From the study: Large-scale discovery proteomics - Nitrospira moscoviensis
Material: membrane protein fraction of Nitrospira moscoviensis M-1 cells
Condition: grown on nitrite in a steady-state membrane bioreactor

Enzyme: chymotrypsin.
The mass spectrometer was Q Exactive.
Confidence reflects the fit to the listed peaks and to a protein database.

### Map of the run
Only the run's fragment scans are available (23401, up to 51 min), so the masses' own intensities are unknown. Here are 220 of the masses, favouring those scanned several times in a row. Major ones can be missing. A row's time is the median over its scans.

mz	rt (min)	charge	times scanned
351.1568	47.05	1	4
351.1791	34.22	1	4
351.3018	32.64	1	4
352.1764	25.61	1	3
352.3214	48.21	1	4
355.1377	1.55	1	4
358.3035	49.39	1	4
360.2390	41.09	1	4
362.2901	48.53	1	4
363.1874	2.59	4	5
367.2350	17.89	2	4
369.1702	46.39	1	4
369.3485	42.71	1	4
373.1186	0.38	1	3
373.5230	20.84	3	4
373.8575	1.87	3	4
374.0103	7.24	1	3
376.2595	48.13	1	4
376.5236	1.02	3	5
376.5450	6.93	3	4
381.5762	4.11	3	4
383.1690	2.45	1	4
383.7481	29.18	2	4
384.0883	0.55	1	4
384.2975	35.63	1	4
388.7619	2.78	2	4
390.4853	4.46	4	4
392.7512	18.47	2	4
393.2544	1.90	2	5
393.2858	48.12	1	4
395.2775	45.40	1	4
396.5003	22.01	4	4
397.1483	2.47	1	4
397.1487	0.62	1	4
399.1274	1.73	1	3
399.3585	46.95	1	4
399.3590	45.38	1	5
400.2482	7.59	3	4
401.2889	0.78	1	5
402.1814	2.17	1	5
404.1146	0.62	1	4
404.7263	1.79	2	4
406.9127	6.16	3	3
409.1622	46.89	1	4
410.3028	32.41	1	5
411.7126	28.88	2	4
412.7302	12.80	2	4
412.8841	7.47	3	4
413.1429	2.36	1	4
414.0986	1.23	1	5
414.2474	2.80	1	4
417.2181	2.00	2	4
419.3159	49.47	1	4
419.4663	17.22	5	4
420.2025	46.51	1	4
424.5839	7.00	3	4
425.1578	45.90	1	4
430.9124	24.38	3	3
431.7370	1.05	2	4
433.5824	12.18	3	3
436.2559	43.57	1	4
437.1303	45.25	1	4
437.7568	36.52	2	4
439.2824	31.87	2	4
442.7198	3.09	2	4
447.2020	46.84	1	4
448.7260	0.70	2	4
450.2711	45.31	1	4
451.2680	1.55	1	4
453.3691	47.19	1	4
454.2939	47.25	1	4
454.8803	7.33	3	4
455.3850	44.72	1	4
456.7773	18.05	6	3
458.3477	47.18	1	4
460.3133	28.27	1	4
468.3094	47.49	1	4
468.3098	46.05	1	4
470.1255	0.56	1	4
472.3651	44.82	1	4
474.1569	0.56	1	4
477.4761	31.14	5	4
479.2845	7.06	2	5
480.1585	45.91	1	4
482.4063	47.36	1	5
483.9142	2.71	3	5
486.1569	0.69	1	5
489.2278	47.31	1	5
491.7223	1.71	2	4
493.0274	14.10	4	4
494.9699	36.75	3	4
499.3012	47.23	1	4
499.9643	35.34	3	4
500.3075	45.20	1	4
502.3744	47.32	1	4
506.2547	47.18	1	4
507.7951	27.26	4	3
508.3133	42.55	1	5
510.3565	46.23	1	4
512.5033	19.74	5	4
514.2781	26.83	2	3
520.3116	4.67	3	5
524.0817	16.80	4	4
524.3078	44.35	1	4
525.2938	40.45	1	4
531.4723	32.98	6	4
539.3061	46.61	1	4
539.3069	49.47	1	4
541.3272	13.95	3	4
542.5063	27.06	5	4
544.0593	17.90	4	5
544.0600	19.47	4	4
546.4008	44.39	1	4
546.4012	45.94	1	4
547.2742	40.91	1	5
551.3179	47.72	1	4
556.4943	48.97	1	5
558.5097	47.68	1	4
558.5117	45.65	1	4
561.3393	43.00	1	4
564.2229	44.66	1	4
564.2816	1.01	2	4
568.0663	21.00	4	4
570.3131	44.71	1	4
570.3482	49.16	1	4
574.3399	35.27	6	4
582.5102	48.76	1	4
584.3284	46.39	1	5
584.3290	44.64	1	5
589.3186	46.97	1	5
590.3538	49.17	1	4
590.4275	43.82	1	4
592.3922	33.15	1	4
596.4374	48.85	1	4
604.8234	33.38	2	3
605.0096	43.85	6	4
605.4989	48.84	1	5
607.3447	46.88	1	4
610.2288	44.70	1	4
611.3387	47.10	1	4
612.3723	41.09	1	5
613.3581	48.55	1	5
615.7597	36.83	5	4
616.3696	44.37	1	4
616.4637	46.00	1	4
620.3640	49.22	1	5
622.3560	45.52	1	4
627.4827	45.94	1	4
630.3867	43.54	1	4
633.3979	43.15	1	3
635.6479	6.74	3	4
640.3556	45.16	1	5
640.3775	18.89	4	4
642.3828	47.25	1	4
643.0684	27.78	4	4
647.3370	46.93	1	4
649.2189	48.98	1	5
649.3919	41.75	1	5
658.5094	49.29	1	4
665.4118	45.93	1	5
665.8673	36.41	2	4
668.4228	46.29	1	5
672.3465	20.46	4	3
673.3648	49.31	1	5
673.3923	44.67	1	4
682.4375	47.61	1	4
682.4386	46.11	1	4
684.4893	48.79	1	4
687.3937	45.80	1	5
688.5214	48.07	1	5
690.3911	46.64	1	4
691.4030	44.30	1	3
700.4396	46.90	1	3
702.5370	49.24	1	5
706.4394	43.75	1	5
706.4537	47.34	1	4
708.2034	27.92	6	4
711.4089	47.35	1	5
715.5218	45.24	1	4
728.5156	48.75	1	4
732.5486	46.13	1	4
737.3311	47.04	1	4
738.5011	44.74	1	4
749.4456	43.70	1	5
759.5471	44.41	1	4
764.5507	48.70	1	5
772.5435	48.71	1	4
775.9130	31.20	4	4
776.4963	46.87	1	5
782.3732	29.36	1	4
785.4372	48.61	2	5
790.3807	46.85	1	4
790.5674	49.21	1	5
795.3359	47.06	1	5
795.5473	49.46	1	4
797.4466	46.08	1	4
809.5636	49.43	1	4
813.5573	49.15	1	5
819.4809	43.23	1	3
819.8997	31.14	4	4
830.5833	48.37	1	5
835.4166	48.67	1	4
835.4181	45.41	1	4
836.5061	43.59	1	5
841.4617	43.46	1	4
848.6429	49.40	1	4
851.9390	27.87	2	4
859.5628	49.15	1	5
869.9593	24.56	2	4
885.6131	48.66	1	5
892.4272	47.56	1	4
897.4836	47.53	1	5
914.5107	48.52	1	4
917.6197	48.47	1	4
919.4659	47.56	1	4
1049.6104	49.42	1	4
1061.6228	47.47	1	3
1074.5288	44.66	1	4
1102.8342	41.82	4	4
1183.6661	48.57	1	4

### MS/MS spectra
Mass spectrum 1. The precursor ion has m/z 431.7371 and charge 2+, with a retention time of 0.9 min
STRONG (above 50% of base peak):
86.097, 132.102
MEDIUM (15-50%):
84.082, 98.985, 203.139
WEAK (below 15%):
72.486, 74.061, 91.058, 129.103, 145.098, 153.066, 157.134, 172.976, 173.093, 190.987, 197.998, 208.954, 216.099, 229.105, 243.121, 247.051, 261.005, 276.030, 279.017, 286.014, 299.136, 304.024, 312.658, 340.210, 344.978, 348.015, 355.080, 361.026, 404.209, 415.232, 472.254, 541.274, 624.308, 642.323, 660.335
Assignments: {"132.102": "y(1) +L", "203.139": "y(2) +A", "415.232": "b(4)", "472.254": "b(5) +G", "660.335": "b(7) +ST", "541.274": "b(6)-18", "642.323": "b(7)-18", "145.098": "internal TA-28", "173.093": "internal TA", "216.099": "internal SQ", "74.061": "immonium T", "84.082": "immonium K-17", "86.097": "immonium L/I"}
Matches:
- KSQAGSTAL (0.99)
From: Large ribosomal subunit protein bL25 (rplY, A0A0K2G7Z5)

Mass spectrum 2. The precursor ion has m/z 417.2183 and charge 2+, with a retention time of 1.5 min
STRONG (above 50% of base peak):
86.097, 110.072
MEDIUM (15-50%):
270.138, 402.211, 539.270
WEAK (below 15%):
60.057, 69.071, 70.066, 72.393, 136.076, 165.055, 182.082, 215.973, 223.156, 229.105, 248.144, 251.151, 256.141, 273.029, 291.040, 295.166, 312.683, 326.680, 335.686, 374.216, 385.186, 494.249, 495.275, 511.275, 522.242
Assignments: {"182.082": "y(1) +Y", "295.166": "y(2) +I", "402.211": "b(4)", "539.270": "b(5) +H", "270.138": "b(5)^2", "326.680": "b(6)^2 +I", "385.186": "b(4)-17", "522.242": "b(5)-17", "374.216": "a(4)", "511.275": "a(5)", "223.156": "internal HI-28", "251.151": "internal HI", "86.097": "immonium L/I", "110.072": "immonium H", "136.076": "immonium Y"}
Matches:
- RSSAHIY (0.90)
From: Large ribosomal subunit protein uL18 (rplR, A0A0K2G9N2)

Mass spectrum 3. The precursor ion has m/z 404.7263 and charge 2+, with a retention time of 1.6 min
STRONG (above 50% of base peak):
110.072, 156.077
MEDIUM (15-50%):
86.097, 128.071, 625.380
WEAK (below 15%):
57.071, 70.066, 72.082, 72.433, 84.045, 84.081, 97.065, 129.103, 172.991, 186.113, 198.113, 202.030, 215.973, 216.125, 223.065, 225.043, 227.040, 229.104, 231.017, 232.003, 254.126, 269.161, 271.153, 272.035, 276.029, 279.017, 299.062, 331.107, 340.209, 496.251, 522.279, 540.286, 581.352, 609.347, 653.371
Assignments: {"156.077": "y(1) +H", "269.161": "y(2) +L", "271.153": "b(2) +NR", "540.286": "b(5) +APT", "653.371": "b(6) +L", "254.126": "b(2)-17", "522.279": "b(5)-18", "625.380": "a(6)", "70.066": "immonium P", "86.097": "immonium L/I", "110.072": "immonium H"}
Matches:
- NRAPTLH (0.85)
- something unlisted (0.15)
From: DNA-directed RNA polymerase subunit beta' (rpoC, A0A0K2G9J9)

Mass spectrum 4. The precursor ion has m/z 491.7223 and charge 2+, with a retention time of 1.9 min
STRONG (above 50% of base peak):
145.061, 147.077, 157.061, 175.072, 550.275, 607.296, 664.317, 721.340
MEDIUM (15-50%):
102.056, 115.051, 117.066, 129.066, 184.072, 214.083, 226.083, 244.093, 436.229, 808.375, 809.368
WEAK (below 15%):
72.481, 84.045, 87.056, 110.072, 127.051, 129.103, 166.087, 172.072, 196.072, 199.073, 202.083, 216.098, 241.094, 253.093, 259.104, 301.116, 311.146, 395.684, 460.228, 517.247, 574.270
Assignments: {"166.087": "y(1) +F", "436.229": "y(4) +GGR", "550.275": "y(6) +GG", "607.296": "y(7) +G", "664.317": "y(8) +G", "721.340": "y(9) +G", "808.375": "y(10) +S", "175.072": "b(2) +SS", "395.684": "y(10)-18^2", "157.061": "b(2)-18", "244.093": "b(3)-18", "301.116": "b(4)-18", "147.077": "a(2)", "87.056": "internal GG-28", "115.051": "internal GG", "117.066": "internal SG-28", "127.051": "internal SG-18", "145.061": "internal SG", "172.072": "internal GGG", "184.072": "internal SGG-18", "202.083": "internal SGG", "259.104": "internal SGGG"}
Matches:
- SSSGGGGGGGRF (0.99)
From: Keratin, type I cytoskeletal 9 (KRT9, P35527, Homo sapiens) (or a close relative), a common contaminant

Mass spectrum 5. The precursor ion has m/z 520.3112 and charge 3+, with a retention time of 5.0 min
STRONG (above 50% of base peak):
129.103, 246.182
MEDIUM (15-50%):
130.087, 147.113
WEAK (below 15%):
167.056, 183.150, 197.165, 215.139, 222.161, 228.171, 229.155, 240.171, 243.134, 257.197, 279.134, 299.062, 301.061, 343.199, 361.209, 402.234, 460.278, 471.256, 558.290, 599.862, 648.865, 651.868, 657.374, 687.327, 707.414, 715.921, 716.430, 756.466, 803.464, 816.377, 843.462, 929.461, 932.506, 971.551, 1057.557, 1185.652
Assignments: {"147.113": "y(1) +K", "246.182": "y(2) +V", "361.209": "y(3) +D", "460.278": "y(4) +V", "716.430": "y(7) +GAK", "803.464": "y(8) +S", "402.234": "y(8)^2", "932.506": "y(9) +E", "651.868": "y(12)^2 +KLE", "715.921": "y(13)^2 +K", "257.197": "b(2) +KK", "129.103": "b(2)^2", "756.466": "b(6)", "971.551": "b(9) +SGA", "599.862": "b(11)^2 +KV", "657.374": "b(12)^2 +D", "130.087": "y(1)-17", "228.171": "y(2)-18", "229.155": "y(2)-17", "343.199": "y(3)-18", "240.171": "b(2)-17", "648.865": "b(12)-17^2", "215.139": "internal LE-28", "243.134": "internal LE"}
Matches:
- KKKLEESGAKVDVK (0.99)
From: Multifunctional fusion protein (rplJL, A0A0K2G9H7)

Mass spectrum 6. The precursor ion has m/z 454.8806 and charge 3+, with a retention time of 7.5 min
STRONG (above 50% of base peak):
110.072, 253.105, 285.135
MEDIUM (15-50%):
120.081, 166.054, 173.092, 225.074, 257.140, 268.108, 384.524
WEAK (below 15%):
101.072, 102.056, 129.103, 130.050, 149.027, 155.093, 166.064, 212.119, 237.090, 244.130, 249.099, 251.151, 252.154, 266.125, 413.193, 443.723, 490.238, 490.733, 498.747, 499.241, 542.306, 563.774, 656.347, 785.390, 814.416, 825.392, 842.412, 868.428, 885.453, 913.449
Assignments: {"166.054": "y(1) +M[Oxidation]", "237.090": "y(2) +A", "285.135": "b(2) +FH", "413.193": "b(3) +Q", "563.774": "b(10)^2", "173.092": "y(2)-64", "244.130": "y(3)-64", "542.306": "y(6)-64", "656.347": "y(7)-64", "785.390": "y(8)-64", "257.140": "a(2)", "266.125": "internal HQ", "101.072": "immonium Q", "102.056": "immonium E", "110.072": "immonium H", "120.081": "immonium F"}
Matches:
- FHQTENARAAAM[Oxidation] (0.90)
From: Putative Nitrite oxidoreductase, alpha subunit (NITMOv2_4538, A0A0K2GJY5)

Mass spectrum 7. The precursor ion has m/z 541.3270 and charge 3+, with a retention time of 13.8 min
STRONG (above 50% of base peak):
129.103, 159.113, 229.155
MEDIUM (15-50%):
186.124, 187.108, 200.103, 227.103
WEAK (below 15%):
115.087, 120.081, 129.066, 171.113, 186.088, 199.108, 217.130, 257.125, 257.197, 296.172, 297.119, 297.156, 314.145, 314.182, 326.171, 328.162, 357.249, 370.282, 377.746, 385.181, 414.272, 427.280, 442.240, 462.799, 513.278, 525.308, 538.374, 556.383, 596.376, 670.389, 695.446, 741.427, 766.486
Assignments: {"229.155": "y(2) +PL", "357.249": "y(3) +K", "414.272": "y(4) +G", "670.389": "y(7) +GAQ", "741.427": "y(8) +A", "187.108": "b(2) +SV", "556.383": "b(5) +KKL", "525.308": "y(5)-17", "538.374": "b(5)-18", "159.113": "a(2)", "200.103": "internal AGA", "257.125": "internal GAQ", "314.145": "internal GAQG", "314.182": "internal QGK", "326.171": "internal PEV", "328.162": "internal AGAQ", "370.282": "internal KKL"}
Matches:
- SVKKLPEVAGAQGKPL (0.90)
From: Uncharacterized protein (NITMOv2_4475, A0A0K2GIZ3)

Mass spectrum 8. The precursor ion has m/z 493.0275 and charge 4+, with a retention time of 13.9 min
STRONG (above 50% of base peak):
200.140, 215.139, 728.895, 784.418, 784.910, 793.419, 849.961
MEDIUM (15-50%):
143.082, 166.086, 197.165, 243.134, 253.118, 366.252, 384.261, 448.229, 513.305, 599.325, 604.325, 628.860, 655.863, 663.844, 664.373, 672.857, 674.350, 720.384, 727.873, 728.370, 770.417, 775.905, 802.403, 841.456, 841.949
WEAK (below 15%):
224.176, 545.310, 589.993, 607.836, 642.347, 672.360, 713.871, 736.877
Assignments: {"545.310": "y(4)", "674.350": "y(5) +E", "802.403": "y(6) +Q", "628.860": "y(10)^2", "664.373": "y(11)^2 +A", "728.895": "y(12)^2 +E", "793.419": "y(13)^2 +E", "849.961": "y(14)^2 +L", "143.082": "b(2) +AA", "384.261": "b(4) +KL", "513.305": "b(5) +E", "642.347": "b(6) +E", "784.418": "b(8) +AA", "243.134": "y(2)-17", "655.863": "y(11)-17^2", "720.384": "y(12)-17^2", "784.910": "y(13)-17^2", "841.456": "y(14)-17^2", "366.252": "b(4)-18", "200.140": "internal AK"}
Matches:
- AAKLEEAARVKQEREQL (0.99)
From: OmpA-like domain-containing protein (NITMOv2_2507, A0A0K2GD97)

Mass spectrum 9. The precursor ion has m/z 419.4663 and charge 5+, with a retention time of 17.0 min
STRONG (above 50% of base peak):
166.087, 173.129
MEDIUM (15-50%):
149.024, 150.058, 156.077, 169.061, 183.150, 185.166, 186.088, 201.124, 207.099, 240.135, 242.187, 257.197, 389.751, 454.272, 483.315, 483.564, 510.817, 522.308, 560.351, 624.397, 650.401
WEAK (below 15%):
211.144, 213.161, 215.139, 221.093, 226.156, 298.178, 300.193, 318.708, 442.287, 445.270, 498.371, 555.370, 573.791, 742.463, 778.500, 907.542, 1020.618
Assignments: {"166.087": "y(1) +F", "522.308": "y(4) +RTV", "650.401": "y(5) +K", "778.500": "y(6) +K", "389.751": "y(6)^2", "907.542": "y(7) +E", "454.272": "y(7)^2", "1020.618": "y(8) +I", "510.817": "y(8)^2", "560.351": "y(9)^2 +V", "624.397": "y(10)^2 +K", "221.093": "b(2) +YG", "445.270": "y(7)-18^2"}
Matches:
- YGQKKIKKVIEKKRTVF (0.99)
From: Penicillin-binding protein activator LpoB (NITMOv2_3177, A0A0K2GF46)

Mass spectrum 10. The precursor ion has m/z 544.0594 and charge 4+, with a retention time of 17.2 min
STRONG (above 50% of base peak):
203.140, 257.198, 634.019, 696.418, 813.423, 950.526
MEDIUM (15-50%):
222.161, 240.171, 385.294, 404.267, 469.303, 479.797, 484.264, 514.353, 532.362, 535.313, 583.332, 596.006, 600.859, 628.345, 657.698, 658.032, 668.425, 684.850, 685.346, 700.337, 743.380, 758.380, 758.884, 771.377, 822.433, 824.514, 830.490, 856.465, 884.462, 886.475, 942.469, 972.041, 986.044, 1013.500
Assignments: {"203.140": "y(2) +AL", "886.475": "y(9)", "257.198": "b(2) +KK", "385.294": "b(3) +K", "532.362": "b(4) +F", "830.490": "b(7) +PSN", "479.797": "b(8)^2 +K", "600.859": "b(10)^2 +EL", "596.006": "b(16)^3", "950.526": "b(17)^2 +N", "634.019": "b(17)^3", "986.044": "b(18)^2 +A", "657.698": "b(18)^3", "240.171": "b(2)-17", "514.353": "b(4)-18", "535.313": "b(9)-18^2", "404.267": "internal KKF", "658.032": "b(18)^3+i"}
Matches:
- KKKFPSNKELSEARAANAAL (0.99)
From: Putative Outer membrane protein, OmpA/MotB family (NITMOv2_0198, A0A0K2G6R5)

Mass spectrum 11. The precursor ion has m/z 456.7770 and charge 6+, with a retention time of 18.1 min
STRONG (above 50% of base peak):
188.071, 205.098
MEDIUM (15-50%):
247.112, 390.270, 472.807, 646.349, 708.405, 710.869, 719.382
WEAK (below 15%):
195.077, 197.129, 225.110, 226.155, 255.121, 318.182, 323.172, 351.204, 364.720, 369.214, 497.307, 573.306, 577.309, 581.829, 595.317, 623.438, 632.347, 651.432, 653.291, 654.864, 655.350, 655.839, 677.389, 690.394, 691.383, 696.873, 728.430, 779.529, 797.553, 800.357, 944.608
Assignments: {"197.129": "y(3)^2 +VKF", "944.608": "y(8)", "472.807": "y(8)^2", "654.864": "b(12)^2", "719.382": "b(13)^2 +E", "581.829": "b(11)-17^2", "646.349": "b(12)-17^2", "710.869": "b(13)-17^2", "651.432": "internal PAKRVV"}
Matches:
- KARIGRNPQTGEEIKIPAKRVVKF (0.60)
- something unlisted (0.40)
From: Viral histone-like protein (hupB, A0A0K2GIF8), if the peptide is right

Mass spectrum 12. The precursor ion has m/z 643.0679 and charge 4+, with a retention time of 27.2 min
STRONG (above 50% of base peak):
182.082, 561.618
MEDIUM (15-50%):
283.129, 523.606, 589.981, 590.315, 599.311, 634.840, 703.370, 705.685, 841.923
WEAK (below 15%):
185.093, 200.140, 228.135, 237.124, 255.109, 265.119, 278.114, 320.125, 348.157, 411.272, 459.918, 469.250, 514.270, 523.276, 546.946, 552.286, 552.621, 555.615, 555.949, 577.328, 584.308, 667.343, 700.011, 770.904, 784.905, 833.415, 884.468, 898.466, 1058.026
Assignments: {"182.082": "y(1) +Y", "283.129": "y(2) +T", "577.328": "b(11)^2", "634.840": "b(12)^2 +D", "703.370": "b(13)^2 +H", "469.250": "b(13)^3", "784.905": "b(14)^2 +Y", "523.606": "b(14)^3", "841.923": "b(15)^2 +N", "561.618": "b(15)^3", "898.466": "b(16)^2 +I", "599.311": "b(16)^3", "667.343": "b(18)^3 +FG", "1058.026": "b(19)^2 +D", "705.685": "b(19)^3", "265.119": "y(2)-18", "255.109": "b(2)-17", "833.415": "b(15)-17^2", "200.140": "internal NI-28", "228.135": "internal NI", "278.114": "internal YN", "320.125": "internal FGD"}
Matches:
- DRVAVTGGIRQDHYNIFGDATTY (0.90)
From: Putative Vitamin B12 transporter BtuB (NITMOv2_1830, A0A0K2GBC1)

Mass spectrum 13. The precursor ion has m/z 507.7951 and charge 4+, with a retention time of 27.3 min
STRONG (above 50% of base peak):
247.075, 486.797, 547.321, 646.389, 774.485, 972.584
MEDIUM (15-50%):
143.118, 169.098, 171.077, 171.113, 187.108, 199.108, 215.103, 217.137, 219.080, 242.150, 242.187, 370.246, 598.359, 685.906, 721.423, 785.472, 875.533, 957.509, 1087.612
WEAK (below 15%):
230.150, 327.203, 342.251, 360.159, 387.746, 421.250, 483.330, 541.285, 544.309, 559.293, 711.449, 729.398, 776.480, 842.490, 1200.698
Assignments: {"547.321": "y(5)", "646.389": "y(6) +V", "774.485": "y(7) +K", "387.746": "y(7)^2", "875.533": "y(8) +T", "972.584": "y(9) +P", "486.797": "y(9)^2", "1087.612": "y(10) +D", "544.309": "y(10)^2", "1200.698": "y(11) +I", "685.906": "y(13)^2 +GI", "721.423": "y(14)^2 +A", "785.472": "y(15)^2 +K", "215.103": "b(2) +VD", "187.108": "a(2)", "143.118": "internal GI-28", "171.113": "internal GI", "199.108": "internal PT", "219.080": "internal DM-28", "230.150": "internal TK", "242.150": "internal AGI", "242.187": "internal IK", "247.075": "internal DM", "327.203": "internal PTK", "360.159": "internal DMI", "370.246": "internal IKAG"}
Matches:
- VDMIKAGIIDPTKVSRTAL (0.99)
From: Chaperonin GroEL (groEL, A0A0K2G9S5)

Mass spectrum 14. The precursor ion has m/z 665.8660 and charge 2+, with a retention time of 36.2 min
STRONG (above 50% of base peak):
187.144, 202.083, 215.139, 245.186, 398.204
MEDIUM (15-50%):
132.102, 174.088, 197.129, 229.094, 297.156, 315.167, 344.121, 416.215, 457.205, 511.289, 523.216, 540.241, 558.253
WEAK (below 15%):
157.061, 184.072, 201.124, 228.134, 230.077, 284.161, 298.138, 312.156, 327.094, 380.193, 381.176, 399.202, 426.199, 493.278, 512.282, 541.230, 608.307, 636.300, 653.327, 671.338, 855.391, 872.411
Assignments: {"132.102": "y(1) +L", "245.186": "y(2) +L", "202.083": "b(2) +NS", "315.167": "b(3) +L", "416.215": "b(4) +T", "872.411": "b(8)", "184.072": "b(2)-18", "297.156": "b(3)-18", "298.138": "b(3)-17", "398.204": "b(4)-18", "511.289": "b(5)-18", "855.391": "b(8)-17", "174.088": "a(2)", "187.144": "internal LT-28", "197.129": "internal LT-18", "201.124": "internal SL", "215.139": "internal LT", "228.134": "internal IN", "229.094": "internal NN", "230.077": "internal ND", "344.121": "internal NND", "457.205": "internal INND"}
Matches:
- NSLTINNDITLL (0.99)
From: Chymotrypsinogen A (P00766, Bos taurus), a common contaminant

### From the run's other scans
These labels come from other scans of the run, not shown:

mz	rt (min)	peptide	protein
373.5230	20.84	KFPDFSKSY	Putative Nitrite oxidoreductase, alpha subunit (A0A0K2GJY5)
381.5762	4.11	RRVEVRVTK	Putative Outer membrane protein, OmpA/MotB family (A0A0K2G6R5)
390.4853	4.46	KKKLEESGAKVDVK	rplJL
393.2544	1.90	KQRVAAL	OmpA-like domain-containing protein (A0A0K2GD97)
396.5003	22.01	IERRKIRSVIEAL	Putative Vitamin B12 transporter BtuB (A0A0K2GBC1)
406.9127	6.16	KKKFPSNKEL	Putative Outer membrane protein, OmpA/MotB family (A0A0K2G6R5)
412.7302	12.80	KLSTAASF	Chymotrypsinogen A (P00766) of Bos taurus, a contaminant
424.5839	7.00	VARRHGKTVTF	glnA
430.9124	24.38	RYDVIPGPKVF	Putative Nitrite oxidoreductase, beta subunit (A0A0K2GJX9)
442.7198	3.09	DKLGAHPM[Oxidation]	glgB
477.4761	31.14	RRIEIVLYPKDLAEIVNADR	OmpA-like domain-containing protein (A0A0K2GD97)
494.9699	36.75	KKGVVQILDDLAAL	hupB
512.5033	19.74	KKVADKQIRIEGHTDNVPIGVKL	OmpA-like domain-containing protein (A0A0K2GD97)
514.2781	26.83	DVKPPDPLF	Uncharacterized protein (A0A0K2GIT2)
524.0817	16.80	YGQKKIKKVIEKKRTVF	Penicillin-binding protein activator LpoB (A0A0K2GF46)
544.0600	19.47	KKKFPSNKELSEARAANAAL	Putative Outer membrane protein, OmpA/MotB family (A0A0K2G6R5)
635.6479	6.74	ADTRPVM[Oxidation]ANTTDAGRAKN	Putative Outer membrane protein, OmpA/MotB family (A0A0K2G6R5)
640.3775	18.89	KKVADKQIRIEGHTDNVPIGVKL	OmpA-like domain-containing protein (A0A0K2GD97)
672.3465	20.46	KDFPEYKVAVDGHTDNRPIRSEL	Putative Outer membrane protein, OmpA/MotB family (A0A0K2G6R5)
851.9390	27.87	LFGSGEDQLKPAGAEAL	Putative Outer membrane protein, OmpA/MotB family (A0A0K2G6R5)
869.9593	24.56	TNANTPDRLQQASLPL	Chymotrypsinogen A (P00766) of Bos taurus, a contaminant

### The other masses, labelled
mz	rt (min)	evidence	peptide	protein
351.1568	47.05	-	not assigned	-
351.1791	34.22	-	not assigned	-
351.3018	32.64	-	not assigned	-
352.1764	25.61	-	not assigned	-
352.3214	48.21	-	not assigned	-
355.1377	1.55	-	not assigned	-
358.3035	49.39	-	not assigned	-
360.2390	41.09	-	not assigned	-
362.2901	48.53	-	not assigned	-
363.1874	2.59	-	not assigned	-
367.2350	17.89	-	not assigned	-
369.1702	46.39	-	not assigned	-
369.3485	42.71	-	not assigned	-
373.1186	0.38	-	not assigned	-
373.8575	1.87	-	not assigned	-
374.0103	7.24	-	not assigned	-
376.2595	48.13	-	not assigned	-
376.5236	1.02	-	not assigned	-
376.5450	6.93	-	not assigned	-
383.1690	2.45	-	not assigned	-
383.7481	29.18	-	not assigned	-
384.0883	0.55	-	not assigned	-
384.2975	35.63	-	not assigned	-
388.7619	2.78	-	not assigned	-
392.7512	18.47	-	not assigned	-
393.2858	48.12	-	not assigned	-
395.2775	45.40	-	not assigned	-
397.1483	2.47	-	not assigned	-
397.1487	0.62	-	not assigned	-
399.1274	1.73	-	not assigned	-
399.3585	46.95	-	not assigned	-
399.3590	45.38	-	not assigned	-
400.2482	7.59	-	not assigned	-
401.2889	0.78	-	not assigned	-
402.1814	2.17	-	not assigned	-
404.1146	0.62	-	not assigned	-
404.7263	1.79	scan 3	NRAPTLH	rpoC
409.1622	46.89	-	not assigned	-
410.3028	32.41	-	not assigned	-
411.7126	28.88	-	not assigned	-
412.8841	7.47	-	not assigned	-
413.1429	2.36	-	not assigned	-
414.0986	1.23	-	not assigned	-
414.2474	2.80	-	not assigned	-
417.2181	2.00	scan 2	RSSAHIY	rplR
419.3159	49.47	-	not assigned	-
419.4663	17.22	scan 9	YGQKKIKKVIEKKRTVF	Penicillin-binding protein activator LpoB (A0A0K2GF46)
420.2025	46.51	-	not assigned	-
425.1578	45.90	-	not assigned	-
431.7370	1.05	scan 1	KSQAGSTAL	rplY
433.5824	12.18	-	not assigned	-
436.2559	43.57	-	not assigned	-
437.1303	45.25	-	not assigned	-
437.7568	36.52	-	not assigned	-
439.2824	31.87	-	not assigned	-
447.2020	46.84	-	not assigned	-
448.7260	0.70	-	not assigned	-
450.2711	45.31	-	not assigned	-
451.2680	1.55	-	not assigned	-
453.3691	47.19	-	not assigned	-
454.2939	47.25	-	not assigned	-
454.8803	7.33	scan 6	FHQTENARAAAM[Oxidation]	Putative Nitrite oxidoreductase, alpha subunit (A0A0K2GJY5)
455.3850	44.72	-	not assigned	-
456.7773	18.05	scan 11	KARIGRNPQTGEEIKIPAKRVVKF (uncertain)	hupB, if the peptide is right
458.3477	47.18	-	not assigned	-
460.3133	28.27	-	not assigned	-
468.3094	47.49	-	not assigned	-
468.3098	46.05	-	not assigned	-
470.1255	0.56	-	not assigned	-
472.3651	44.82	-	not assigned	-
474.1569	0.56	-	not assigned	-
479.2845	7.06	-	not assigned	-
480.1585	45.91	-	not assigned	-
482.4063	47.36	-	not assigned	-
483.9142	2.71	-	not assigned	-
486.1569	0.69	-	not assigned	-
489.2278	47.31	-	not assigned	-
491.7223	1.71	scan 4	SSSGGGGGGGRF	KRT9 of Homo sapiens (or a close relative), a contaminant
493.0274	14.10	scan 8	AAKLEEAARVKQEREQL	OmpA-like domain-containing protein (A0A0K2GD97)
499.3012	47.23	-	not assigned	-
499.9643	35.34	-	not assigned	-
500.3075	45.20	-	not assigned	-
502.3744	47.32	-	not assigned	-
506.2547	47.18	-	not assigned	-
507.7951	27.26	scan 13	VDMIKAGIIDPTKVSRTAL	groEL
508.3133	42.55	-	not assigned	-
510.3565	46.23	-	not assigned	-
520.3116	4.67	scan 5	KKKLEESGAKVDVK	rplJL
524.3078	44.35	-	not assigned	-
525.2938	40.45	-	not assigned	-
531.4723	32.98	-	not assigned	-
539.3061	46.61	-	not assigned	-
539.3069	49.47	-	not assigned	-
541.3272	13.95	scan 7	SVKKLPEVAGAQGKPL	Uncharacterized protein (A0A0K2GIZ3)
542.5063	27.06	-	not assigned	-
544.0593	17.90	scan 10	KKKFPSNKELSEARAANAAL	Putative Outer membrane protein, OmpA/MotB family (A0A0K2G6R5)
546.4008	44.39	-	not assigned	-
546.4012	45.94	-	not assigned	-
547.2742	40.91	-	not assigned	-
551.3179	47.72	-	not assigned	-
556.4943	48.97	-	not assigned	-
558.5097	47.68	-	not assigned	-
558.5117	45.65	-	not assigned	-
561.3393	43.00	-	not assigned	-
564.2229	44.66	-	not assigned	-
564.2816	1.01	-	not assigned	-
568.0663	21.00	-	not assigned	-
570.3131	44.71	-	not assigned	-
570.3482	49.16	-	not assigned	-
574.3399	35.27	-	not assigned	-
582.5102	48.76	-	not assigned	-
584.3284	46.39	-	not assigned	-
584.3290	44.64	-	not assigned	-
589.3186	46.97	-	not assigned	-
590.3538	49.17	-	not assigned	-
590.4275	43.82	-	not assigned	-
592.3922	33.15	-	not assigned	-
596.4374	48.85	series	likely an ethoxylated polymer, in a series 44.026 Da apart in neutral mass	-
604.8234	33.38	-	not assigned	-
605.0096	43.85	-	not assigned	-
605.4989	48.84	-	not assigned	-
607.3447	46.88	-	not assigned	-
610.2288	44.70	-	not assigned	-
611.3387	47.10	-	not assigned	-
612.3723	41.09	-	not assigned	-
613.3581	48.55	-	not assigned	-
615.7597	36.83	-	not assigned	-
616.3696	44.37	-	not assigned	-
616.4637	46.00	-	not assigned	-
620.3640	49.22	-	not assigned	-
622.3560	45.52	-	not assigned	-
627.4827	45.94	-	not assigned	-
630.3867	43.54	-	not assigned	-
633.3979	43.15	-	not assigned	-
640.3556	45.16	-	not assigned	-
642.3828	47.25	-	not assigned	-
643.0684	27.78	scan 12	DRVAVTGGIRQDHYNIFGDATTY	Putative Vitamin B12 transporter BtuB (A0A0K2GBC1)
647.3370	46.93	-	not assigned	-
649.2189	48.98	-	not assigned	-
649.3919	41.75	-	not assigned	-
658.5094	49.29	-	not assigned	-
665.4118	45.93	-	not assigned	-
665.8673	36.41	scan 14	NSLTINNDITLL	Chymotrypsinogen A (P00766) of Bos taurus, a contaminant
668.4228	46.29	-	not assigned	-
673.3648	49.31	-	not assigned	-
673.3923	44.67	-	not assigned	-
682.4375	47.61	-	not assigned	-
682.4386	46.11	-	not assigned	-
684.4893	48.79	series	likely an ethoxylated polymer, in a series 44.026 Da apart in neutral mass	-
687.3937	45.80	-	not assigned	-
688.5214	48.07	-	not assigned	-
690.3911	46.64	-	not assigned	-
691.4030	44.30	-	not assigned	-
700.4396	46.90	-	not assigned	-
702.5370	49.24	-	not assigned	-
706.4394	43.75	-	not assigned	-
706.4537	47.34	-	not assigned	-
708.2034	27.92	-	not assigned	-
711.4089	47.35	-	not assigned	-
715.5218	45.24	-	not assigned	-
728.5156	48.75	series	likely an ethoxylated polymer, in a series 44.026 Da apart in neutral mass	-
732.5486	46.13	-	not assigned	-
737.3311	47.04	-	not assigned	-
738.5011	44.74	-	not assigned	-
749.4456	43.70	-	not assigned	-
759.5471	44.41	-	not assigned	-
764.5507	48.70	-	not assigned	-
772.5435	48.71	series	likely an ethoxylated polymer, in a series 44.026 Da apart in neutral mass	-
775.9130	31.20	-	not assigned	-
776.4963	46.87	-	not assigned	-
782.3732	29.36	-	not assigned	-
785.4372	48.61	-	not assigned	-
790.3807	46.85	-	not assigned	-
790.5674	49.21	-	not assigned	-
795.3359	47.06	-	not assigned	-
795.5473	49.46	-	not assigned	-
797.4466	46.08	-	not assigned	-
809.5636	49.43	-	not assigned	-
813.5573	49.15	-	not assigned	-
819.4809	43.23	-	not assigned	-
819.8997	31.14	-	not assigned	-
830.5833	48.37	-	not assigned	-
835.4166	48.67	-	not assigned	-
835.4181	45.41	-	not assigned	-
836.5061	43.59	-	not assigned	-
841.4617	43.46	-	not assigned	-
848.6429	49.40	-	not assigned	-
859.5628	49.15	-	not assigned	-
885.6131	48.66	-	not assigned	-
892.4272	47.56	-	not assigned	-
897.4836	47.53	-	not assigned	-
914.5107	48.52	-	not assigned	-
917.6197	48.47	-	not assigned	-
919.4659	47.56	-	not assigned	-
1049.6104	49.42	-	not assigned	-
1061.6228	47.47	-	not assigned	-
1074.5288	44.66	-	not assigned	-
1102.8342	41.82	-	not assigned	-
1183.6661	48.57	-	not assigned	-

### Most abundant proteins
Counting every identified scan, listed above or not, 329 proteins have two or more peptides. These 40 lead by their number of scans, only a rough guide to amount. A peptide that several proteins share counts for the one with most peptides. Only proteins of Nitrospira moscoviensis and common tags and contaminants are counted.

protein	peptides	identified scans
OmpA-like domain-containing protein (NITMOv2_2507, A0A0K2GD97)	148	390
Chaperonin GroEL (groEL, A0A0K2G9S5)	121	273
Putative Outer membrane protein, OmpA/MotB family (NITMOv2_0198, A0A0K2G6R5)	104	220
Putative Nitrite oxidoreductase, alpha subunit (NITMOv2_4538, A0A0K2GJY5)	124	211
Putative Vitamin B12 transporter BtuB (NITMOv2_1830, A0A0K2GBC1)	106	204
Alginate export domain-containing protein (NITMOv2_4425, A0A0K2GIM6)	67	127
ATP synthase subunit beta (atpD, A0A0K2G7Z8)	64	115
ATP synthase subunit alpha (atpA, A0A0K2G725)	53	105
Glutamine synthetase (glnA, A0A0K2G9R8)	49	93
Viral histone-like protein (hupB, A0A0K2GIF8)	26	72
Plastocyanin-like domain-containing protein (NITMOv2_3660, A0A0K2GHG0)	51	71
Putative Nitrite oxidoreductase, beta subunit (NITMOv2_4533, A0A0K2GJX9)	36	63
Multifunctional fusion protein (rplJL, A0A0K2G9H7)	31	63
Large ribosomal subunit protein uL13 (rplM, A0A0K2GC42)	19	54
Peptidoglycan-associated protein (pal, A0A0K2GHI3)	29	52
Chymotrypsinogen A (P00766, Bos taurus), a common contaminant	25	50
Uncharacterized protein (NITMOv2_4475, A0A0K2GIZ3)	21	47
1,4-alpha-glucan branching enzyme GlgB (glgB, A0A0K2GH17)	35	42
Putative Nitrite oxidoreductase, membrane subunit (NITMOv2_3624, A0A0K2GGE5)	24	40
DUF481 domain-containing protein (NITMOv2_0200, A0A0K2G6T4)	15	38
Multidrug efflux system protein (NITMOv2_0025, A0A0K2G6J6)	29	35
DNA-directed RNA polymerase subunit beta' (rpoC, A0A0K2G9J9)	28	35
Putative Nitrite oxidoreductase, cytochrome c containing membrane subunit (NITMOv2_3640, A0A0K2GHE3)	23	35
Uncharacterized protein (NITMOv2_0954, A0A0K2G8V4)	18	33
Uncharacterized protein (NITMOv2_4476, A0A0K2GIT2)	18	33
Putative dihem cytochrome c (NITMOv2_3642, A0A0K2GGR8)	16	32
Large ribosomal subunit protein bL25 (rplY, A0A0K2G7Z5)	21	30
Large ribosomal subunit protein uL1 (rplA, A0A0K2G9K8)	18	30
ATP citrate lyase, alpha subunit (aclA, A0A0K2G940)	23	29
Lipoprotein (NITMOv2_0584, A0A0K2G7W4)	21	29
Large ribosomal subunit protein uL5 (rplE, A0A0K2G9J7)	20	29
Large ribosomal subunit protein uL6 (rplF, A0A0K2G9V7)	16	28
Putative NHL repeat protein (NITMOv2_1342, A0A0K2G9Z7)	20	27
Large ribosomal subunit protein bL9 (rplI, A0A0K2G6G8)	14	27
Uncharacterized protein (NITMOv2_1266, A0A0K2G9Z6)	16	26
DUF2934 domain-containing protein (NITMOv2_3827, A0A0K2GGZ9)	12	26
DNA-directed RNA polymerase subunit beta (rpoB, A0A0K2GAJ6)	23	25
Large ribosomal subunit protein uL23 (rplW, A0A0K2G9I7)	19	25
Elongation factor Tu (tufB, A0A0K2G9S8)	15	25
Large ribosomal subunit protein bL17 (rplQ, A0A0K2GAN0)	15	25